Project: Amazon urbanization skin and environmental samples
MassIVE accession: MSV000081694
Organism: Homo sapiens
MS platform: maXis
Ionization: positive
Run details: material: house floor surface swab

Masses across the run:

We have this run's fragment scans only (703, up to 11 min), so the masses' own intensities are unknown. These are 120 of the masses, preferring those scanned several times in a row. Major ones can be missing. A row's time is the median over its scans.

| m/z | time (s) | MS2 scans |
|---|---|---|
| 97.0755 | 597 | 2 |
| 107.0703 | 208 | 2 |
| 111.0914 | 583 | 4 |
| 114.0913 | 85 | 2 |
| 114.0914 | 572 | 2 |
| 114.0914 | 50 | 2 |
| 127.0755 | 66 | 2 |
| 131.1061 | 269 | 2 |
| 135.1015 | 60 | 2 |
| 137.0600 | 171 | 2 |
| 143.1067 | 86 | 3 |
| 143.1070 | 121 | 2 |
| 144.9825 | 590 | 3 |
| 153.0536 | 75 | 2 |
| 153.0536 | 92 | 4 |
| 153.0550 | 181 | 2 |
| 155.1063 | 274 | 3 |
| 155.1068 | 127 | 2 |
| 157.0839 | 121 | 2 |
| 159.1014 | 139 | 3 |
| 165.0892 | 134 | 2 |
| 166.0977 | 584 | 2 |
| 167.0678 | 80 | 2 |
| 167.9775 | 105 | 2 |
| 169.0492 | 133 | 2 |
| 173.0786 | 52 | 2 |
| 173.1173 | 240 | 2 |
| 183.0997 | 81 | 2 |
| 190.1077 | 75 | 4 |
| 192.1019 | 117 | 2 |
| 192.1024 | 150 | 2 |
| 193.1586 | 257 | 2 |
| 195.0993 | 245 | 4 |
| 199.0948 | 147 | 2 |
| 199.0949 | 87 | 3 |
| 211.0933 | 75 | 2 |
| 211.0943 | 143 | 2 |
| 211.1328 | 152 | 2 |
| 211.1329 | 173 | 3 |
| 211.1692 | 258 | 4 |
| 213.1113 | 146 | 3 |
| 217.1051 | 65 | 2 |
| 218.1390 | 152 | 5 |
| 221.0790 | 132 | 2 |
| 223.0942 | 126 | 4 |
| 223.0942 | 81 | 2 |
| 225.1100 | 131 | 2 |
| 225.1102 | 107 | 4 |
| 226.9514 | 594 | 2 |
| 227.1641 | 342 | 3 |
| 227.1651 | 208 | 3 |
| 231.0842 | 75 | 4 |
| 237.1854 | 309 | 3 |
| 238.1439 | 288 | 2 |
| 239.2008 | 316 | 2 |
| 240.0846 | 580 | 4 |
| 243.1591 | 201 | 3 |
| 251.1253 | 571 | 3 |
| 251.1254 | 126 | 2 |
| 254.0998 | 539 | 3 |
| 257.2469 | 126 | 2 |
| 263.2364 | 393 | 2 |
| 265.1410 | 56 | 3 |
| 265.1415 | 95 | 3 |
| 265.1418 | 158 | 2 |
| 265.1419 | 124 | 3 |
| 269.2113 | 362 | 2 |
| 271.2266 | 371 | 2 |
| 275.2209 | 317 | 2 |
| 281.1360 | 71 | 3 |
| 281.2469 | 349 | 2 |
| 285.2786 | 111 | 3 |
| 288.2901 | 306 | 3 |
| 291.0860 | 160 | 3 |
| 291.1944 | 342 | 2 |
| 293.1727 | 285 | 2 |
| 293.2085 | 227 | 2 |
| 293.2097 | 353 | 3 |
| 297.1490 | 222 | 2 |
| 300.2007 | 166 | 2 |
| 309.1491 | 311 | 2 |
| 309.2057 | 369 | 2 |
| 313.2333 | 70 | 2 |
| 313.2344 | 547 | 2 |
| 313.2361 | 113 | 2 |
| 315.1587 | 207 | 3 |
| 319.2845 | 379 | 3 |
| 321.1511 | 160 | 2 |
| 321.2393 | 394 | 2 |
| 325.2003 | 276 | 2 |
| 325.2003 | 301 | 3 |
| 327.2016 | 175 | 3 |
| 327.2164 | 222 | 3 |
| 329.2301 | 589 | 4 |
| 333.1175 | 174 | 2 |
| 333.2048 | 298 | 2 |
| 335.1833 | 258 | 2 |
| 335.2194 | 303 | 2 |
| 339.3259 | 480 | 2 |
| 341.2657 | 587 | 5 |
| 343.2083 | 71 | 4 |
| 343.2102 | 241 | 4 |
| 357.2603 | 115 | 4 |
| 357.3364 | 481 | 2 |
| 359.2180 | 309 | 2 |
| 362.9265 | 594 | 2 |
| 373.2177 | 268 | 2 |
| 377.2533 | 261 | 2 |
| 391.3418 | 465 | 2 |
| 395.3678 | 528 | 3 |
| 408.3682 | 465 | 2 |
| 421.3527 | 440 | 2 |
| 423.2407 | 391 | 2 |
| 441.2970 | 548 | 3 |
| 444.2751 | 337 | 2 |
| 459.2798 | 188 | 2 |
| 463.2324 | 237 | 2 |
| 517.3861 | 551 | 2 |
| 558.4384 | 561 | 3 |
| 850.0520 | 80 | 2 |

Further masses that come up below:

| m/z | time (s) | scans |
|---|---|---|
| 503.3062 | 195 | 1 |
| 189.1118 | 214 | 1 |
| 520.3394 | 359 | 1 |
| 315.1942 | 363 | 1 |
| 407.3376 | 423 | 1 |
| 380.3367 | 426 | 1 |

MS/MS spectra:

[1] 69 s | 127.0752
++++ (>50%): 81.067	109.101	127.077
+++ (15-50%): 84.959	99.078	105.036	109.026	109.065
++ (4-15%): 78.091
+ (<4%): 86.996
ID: Ion C7H11O2+, likely [M+H]+ of C7H10O2; structure open.

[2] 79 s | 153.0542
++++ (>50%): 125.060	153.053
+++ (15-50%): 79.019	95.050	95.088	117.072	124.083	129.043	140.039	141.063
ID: Ion C8H9O3+, likely [M+H]+ of C8H8O3; structure open. Some main peaks are unassigned, so the spectrum may be mixed.

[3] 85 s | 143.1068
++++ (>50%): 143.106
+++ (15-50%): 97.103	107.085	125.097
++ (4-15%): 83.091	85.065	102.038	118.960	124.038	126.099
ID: Ion C8H15O2+, likely [M+H]+ of C8H14O2; structure open.

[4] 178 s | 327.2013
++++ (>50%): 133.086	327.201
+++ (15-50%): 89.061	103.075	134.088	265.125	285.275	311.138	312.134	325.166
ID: [M+H]+ of C14H30O8; best candidate, uncertain: heptaethylene glycol, OCCOCCOCCOCCOCCOCCOCCO.

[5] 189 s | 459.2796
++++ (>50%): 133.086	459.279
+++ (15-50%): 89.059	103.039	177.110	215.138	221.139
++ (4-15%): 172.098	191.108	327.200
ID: [M+H]+ of C20H42O11, probably decaethylene glycol, OCCOCCOCCOCCOCCOCCOCCOCCOCCOCCO.
Peaks: 459.279 precursor | 327.200 C14H31O8+ (*OCCOCCOCCOCCOCCOCCOCCO) | 221.139 C10H21O5+ (*CCOCCOCCOCCOCCO) | 133.086 C6H13O3+ (*CCOCCOCCO) | 103.039 C4H7O3+ | 89.059 C4H9O2+ (*CCOCCO)
Possible structures for C20H42O11 [M+H]+ (probability): decaethylene glycol, OCCOCCOCCOCCOCCOCCOCCOCCOCCOCCO: 0.83 | not listed: 0.17

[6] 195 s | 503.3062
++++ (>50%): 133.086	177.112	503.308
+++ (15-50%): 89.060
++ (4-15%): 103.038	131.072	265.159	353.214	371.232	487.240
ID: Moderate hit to undecaethylene glycol, OCCOCCOCCOCCOCCOCCOCCOCCOCCOCCOCCO; C22H46O12 as [M+H]+. The formula is firmer than the structure.
Peaks: 503.308 precursor | 177.112 C8H17O4+ | 133.086 C6H13O3+ | 89.060 C4H9O2+

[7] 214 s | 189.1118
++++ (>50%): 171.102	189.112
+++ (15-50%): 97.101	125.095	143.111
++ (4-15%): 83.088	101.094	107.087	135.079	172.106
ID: [M+H]+ of C9H16O4; best candidate, uncertain: Azelaic acid, O=C(O)CCCCCCCC(=O)O. This scan alone may not settle the call.
Peaks: 189.112 precursor | 171.102 C9H15O3+ | 125.095 C8H13O+ | 107.087 C8H11+ | 97.101 C7H13+
Possible structures for C9H16O4 [M+H]+ (probability): Azelaic acid, O=C(O)CCCCCCCC(=O)O: 0.64 | not listed: 0.36

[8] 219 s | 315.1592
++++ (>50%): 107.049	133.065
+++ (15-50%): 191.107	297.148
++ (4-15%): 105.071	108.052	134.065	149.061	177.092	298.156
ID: Tentatively Platyphyllonol, O=C(CCc1ccc(O)cc1)CC(O)CCc1ccc(O)cc1 or a related isomer (C19H22O4, [M+H]+).
Peaks: 297.148 C19H21O3+ | 191.107 C12H15O2+ | 149.061 C9H9O2+ | 133.065 C9H9O+ | 107.049 C7H7O+ | 105.071 C8H9+
Possible structures for C19H22O4 [M+H]+ (probability): Platyphyllonol, O=C(CCc1ccc(O)cc1)CC(O)CCc1ccc(O)cc1: 0.35 | not listed: 0.65

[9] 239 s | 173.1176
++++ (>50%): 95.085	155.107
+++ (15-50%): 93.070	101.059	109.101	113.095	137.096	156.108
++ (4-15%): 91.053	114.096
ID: Ion C9H17O3+, likely [M+H]+ of C9H16O3; structure open.
Peaks: 155.107 C9H15O2+ | 137.096 C9H13O+ | 113.095 C7H13O+ | 109.101 C8H13+ | 101.059 C5H9O2+ | 95.085 C7H11+ | 93.070 C7H9+
Possible structures for C9H16O3 [M+H]+ (probability): 4-oxononanoic acid, CCCCCC(=O)CCC(=O)O: 0.19 | 6-(2-hydroxybutyl)oxan-2-one, CCC(O)CC1CCCC(=O)O1: 0.06 | not listed: 0.75

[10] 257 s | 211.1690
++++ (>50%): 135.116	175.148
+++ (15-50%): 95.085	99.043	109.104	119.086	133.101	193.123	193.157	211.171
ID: Ion C13H23O2+, likely [M+H]+ of C13H22O2; structure open.
Peaks: 211.171 precursor | 175.148 C13H19+ | 135.116 C10H15+ | 133.101 C10H13+ | 99.043 C5H7O2+ | 95.085 C7H11+

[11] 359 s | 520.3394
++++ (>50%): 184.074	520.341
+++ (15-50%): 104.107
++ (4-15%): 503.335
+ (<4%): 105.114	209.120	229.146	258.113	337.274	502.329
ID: Level 3: LPC 18:2 | C26H50NO7P | [M+H]+.
Peaks: 520.341 precursor | 502.329 C26H49NO6P+ | 184.074 C5H15NO4P+ | 104.107 C5H14NO+

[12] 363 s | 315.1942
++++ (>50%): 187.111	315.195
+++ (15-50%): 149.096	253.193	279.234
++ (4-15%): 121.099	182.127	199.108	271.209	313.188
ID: Tentatively CC(C)c1ccc2c(c1)C(=O)CC1C(C)(C(=O)O)CCCC21C or a related isomer (C20H26O3, [M+H]+). This scan alone may not settle the call.
Peaks: 315.195 precursor | 253.193 C19H25+ | 187.111 C13H15O+ | 149.096 C10H13O+
Possible structures for C20H26O3 [M+H]+ (probability): CC(C)c1ccc2c(c1)C(=O)CC1C(C)(C(=O)O)CCCC21C: 0.43 | CC(C)c1ccc2c(c1)C(=O)CC1C(C)(C)CCCC21C(=O)O: 0.04 | CC(C)c1ccc2c(c1)C(=O)CC1C(C)(OC=O)CCCC21C: 0.03 | CC(C)c1ccc2c(c1)CC(=O)C1C(C)(C(=O)O)CCCC21C: 0.03 | CC(C)c1ccc2c(c1)C(=O)CC1(C)C(C(=O)O)CCCC21C: 0.03 | not listed: 0.44

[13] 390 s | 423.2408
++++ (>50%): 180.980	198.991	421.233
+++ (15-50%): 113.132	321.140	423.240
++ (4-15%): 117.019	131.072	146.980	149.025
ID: [M+H]+ of C20H38O7S; best candidate, uncertain: Docusate, CCCCC(CC)COC(=O)CC(C(=O)OCC(CC)CCCC)S(=O)(=O)O. Likely class: Fatty Acyls.
Peaks: 198.991 C4H7O7S+ | 180.980 C4H5O6S+ | 117.019 C4H5O4+ | 113.132 C8H17+
Possible structures for C20H38O7S [M+H]+ (probability): Docusate, CCCCC(CC)COC(=O)CC(C(=O)OCC(CC)CCCC)S(=O)(=O)O: 0.56 | 1,4-dioctoxy-1,4-dioxobutane-2-sulfonic acid, CCCCCCCCOC(=O)CC(C(=O)OCCCCCCCC)S(=O)(=O)O: 0.08 | 1,4-di(octan-2-yloxy)-1,4-dioxobutane-2-sulfonic acid, CCCCCCC(C)OC(=O)CC(C(=O)OC(C)CCCCCC)S(=O)(=O)O: 0.04 | not listed: 0.32

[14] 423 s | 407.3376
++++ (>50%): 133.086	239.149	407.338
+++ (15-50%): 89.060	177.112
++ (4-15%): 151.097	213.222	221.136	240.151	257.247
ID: Level 3: C22H46O6 | [M+H]+ | Laureth-5 or isomer | CCCCCCCCCCCCOCCOCCOCCOCCOCCO Chain isomers are possible.
Peaks: 407.338 precursor | 239.149 C10H23O6+ | 151.097 C6H15O4+

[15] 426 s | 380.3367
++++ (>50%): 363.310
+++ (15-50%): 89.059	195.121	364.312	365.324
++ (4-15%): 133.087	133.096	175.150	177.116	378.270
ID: [M+NH4]+ of C20H42O5; probably 3,6,9,12-Tetraoxatetracosan-1-ol, CCCCCCCCCCCCOCCOCCOCCOCCO or a near isomer.
Peaks: 363.310 C20H43O5+ | 195.121 C8H19O5+

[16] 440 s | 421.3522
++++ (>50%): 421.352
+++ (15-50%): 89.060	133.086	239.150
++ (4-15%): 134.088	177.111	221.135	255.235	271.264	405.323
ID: Ion C23H49O6+, likely [M+H]+ of C23H48O6; structure open.
Peaks: 421.352 precursor | 405.323 C22H45O6+ | 271.264 C17H35O2+ | 239.150 C10H23O6+
Possible structures for C23H48O6 [M+H]+ (probability): 2-[2-[2-[2-(2-tridecoxyethoxy)ethoxy]ethoxy]ethoxy]ethanol, CCCCCCCCCCCCCOCCOCCOCCOCCOCCO: 0.46 | CC(C)CC(C)CC(C)CC(C)COCCOCCOCCOCCOCCO: 0.04 | CC(C)CC(C)CCCC(C)CCOCCOCCOCCOCCOCCO: 0.03 | not listed: 0.47

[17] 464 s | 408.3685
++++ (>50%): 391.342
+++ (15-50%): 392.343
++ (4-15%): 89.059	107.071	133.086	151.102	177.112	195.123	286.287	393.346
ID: Tentatively 2-[2-[2-(2-tetradecoxyethoxy)ethoxy]ethoxy]ethanol, CCCCCCCCCCCCCCOCCOCCOCCOCCO or a related isomer (C22H46O5, [M+NH4]+).
Peaks: 391.342 C22H47O5+ | 195.123 C8H19O5+ | 107.071 C4H11O3+

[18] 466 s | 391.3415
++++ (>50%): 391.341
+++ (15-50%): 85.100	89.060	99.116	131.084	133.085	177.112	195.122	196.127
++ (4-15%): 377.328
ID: Elutes with scan 17, and together they fit one molecule, C22H46O5, as [M+NH4]+ there and [M+H]+ here. So this ion is probably C22H47O5+.

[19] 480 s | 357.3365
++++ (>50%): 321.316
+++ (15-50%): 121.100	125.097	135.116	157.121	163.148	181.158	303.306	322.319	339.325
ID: Ion C22H45O3+, likely [M+H]+ of C22H44O3; structure open.
Peaks: 339.325 C22H43O2+ | 321.316 C22H41O+ | 303.306 C22H39+ | 181.158 C12H21O+ | 163.148 C12H19+ | 135.116 C10H15+ | 125.097 C8H13O+ | 121.100 C9H13+

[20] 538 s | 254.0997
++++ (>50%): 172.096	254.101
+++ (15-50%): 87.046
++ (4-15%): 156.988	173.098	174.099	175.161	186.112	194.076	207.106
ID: Ion C10H17NNaO5+, likely [M+Na]+ of C10H17NO5; structure open. This scan alone may not settle the call.
Peaks: 254.101 precursor | 186.112 C9H16NO3+ | 172.096 C8H14NO3+
Possible structures for C10H17NO5 [M+Na]+ (probability): 2-[acetyl(2-acetyloxyethyl)amino]ethyl acetate, CC(=O)OCCN(CCOC(C)=O)C(C)=O: 0.30 | (2-acetamido-3-acetyloxybutyl) acetate, CC(=O)NC(COC(C)=O)C(C)OC(C)=O: 0.03 | not listed: 0.67

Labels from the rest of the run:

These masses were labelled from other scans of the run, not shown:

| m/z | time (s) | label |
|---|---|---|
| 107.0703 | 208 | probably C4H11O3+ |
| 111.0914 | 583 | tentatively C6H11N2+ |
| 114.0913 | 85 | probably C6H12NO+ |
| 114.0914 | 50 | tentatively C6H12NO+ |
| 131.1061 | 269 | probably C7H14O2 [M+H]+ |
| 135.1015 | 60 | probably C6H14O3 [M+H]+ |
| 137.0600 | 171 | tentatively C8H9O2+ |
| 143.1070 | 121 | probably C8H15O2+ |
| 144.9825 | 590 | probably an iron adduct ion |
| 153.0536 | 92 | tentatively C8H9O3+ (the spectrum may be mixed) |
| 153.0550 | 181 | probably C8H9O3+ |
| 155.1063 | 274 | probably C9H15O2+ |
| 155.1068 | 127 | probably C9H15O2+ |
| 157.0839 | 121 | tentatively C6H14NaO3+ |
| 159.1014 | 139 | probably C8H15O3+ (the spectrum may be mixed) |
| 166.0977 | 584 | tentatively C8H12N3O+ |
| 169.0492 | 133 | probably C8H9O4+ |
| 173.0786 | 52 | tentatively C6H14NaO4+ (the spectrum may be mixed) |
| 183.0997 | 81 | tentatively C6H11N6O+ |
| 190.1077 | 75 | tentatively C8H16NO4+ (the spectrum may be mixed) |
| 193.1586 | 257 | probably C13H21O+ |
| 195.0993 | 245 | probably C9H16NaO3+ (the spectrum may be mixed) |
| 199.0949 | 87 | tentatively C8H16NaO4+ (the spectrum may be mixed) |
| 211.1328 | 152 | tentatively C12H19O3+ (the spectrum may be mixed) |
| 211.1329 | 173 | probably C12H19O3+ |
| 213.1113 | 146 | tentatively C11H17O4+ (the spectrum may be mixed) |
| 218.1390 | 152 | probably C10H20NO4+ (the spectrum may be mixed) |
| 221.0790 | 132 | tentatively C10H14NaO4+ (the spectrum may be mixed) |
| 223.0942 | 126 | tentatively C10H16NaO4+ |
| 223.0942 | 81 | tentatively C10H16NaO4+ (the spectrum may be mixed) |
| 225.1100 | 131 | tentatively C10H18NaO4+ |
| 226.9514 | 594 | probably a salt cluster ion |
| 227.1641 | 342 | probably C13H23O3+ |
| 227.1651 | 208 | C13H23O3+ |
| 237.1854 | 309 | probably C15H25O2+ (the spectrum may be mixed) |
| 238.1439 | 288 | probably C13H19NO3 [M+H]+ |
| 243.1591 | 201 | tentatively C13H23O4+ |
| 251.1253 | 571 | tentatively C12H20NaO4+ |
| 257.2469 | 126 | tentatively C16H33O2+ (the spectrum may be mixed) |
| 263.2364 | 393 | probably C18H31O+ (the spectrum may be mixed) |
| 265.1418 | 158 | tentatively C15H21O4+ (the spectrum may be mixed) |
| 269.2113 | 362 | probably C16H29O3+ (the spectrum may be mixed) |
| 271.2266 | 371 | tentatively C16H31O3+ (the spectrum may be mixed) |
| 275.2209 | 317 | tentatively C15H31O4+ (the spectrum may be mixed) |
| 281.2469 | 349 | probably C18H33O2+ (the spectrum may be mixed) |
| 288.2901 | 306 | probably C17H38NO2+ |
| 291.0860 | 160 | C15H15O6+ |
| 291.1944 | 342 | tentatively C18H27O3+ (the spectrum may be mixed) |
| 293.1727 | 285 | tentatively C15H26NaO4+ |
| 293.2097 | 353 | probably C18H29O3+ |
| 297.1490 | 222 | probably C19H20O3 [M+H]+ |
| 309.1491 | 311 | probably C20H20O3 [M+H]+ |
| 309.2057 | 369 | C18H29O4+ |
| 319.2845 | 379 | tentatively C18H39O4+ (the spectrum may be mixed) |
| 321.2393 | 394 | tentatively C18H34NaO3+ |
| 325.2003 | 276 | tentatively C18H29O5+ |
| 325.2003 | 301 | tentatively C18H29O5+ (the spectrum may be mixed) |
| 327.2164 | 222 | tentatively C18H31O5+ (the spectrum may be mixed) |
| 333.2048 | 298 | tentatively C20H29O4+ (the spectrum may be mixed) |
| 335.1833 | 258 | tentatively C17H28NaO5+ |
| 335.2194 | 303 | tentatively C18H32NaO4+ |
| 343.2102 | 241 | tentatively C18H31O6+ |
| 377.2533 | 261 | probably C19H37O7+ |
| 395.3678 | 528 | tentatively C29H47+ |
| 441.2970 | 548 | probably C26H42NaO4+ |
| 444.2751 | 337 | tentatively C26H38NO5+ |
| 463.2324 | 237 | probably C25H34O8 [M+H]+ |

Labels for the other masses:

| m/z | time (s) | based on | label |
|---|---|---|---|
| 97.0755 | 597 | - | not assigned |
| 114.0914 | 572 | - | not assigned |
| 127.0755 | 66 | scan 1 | probably C7H10O2 [M+H]+ |
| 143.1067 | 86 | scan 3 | probably C8H14O2 [M+H]+ |
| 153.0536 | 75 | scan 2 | probably C8H8O3 [M+H]+ (the spectrum may be mixed) |
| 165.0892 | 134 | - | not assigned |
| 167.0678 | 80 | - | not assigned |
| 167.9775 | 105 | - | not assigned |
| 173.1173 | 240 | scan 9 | probably C9H16O3 [M+H]+ |
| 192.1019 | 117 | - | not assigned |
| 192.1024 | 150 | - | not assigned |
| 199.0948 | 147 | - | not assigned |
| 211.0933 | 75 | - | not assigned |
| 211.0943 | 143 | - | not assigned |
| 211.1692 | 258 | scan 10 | probably C13H22O2 [M+H]+ |
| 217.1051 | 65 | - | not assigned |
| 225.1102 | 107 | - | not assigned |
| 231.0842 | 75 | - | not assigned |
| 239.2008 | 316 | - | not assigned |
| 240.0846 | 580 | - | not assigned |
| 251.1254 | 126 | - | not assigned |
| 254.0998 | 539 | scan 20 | probably C10H17NO5 [M+Na]+ |
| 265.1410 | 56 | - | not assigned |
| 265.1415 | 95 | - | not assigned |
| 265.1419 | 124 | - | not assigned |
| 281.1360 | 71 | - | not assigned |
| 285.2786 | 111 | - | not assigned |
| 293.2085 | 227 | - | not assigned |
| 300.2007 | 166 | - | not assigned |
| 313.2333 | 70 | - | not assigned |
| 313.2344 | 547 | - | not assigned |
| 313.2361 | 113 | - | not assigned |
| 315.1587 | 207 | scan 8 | tentatively Platyphyllonol or an isomer, C19H22O4 [M+H]+ |
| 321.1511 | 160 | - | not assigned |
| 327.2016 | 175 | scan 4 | tentatively heptaethylene glycol, C14H30O8 [M+H]+, usually a lab contaminant |
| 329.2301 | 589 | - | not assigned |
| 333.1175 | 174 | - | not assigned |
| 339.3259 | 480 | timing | probably [M+H-H2O]+ of the molecule that gives 357.3364 (C22H44O3) |
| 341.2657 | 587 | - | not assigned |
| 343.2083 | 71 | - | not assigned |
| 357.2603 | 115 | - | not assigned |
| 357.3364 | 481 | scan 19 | probably C22H44O3 [M+H]+ |
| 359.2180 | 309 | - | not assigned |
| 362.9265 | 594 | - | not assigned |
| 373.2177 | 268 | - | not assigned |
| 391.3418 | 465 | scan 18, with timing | probably [M+H]+ of the molecule that gives 408.3682 (C22H46O5), usually a lab contaminant |
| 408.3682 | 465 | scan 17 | tentatively 2-[2-[2-(2-tetradecoxyethoxy)ethoxy]ethoxy]ethanol or an isomer, C22H46O5 [M+NH4]+, usually a lab contaminant |
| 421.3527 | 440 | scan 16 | probably C23H48O6 [M+H]+ |
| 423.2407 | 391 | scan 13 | tentatively Docusate, C20H38O7S [M+H]+, usually a lab contaminant |
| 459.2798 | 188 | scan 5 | likely decaethylene glycol, C20H42O11 [M+H]+, usually a lab contaminant |
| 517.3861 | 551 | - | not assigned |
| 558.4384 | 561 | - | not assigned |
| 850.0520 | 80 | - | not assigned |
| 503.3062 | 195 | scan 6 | tentatively undecaethylene glycol or an isomer, C22H46O12 [M+H]+, usually a lab contaminant |
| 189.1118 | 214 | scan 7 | tentatively Azelaic acid, C9H16O4 [M+H]+ |
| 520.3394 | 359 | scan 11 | LPC 18:2, C26H50NO7P [M+H]+ |
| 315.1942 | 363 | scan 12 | tentatively CC(C)c1ccc2c(c1)C(=O)CC1C(C)(C(=O)O)CCCC21C or an isomer, C20H26O3 [M+H]+ |
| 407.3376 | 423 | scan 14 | tentatively Laureth-5 or an isomer, C22H46O6 [M+H]+, usually a lab contaminant |
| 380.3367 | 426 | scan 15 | likely 3,6,9,12-Tetraoxatetracosan-1-ol or an isomer, C20H42O5 [M+NH4]+, usually a lab contaminant |

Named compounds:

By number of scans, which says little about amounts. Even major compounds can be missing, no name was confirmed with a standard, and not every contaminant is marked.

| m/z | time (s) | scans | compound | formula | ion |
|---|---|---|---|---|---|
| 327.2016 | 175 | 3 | tentatively heptaethylene glycol, usually a lab contaminant | C14H30O8 | [M+H]+ |
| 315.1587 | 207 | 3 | tentatively Platyphyllonol or an isomer | C19H22O4 | [M+H]+ |
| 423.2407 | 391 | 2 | tentatively Docusate, usually a lab contaminant | C20H38O7S | [M+H]+ |
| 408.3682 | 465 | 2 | tentatively 2-[2-[2-(2-tetradecoxyethoxy)ethoxy]ethoxy]ethanol or an isomer, usually a lab contaminant | C22H46O5 | [M+NH4]+ |
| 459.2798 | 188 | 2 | likely decaethylene glycol, usually a lab contaminant | C20H42O11 | [M+H]+ |
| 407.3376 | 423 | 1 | tentatively Laureth-5 or an isomer, usually a lab contaminant | C22H46O6 | [M+H]+ |
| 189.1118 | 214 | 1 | tentatively Azelaic acid | C9H16O4 | [M+H]+ |
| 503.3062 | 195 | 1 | tentatively undecaethylene glycol or an isomer, usually a lab contaminant | C22H46O12 | [M+H]+ |
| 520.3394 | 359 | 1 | LPC 18:2 | C26H50NO7P | [M+H]+ |
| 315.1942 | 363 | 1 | tentatively CC(C)c1ccc2c(c1)C(=O)CC1C(C)(C(=O)O)CCCC21C or an isomer | C20H26O3 | [M+H]+ |
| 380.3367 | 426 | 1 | likely 3,6,9,12-Tetraoxatetracosan-1-ol or an isomer, usually a lab contaminant | C20H42O5 | [M+NH4]+ |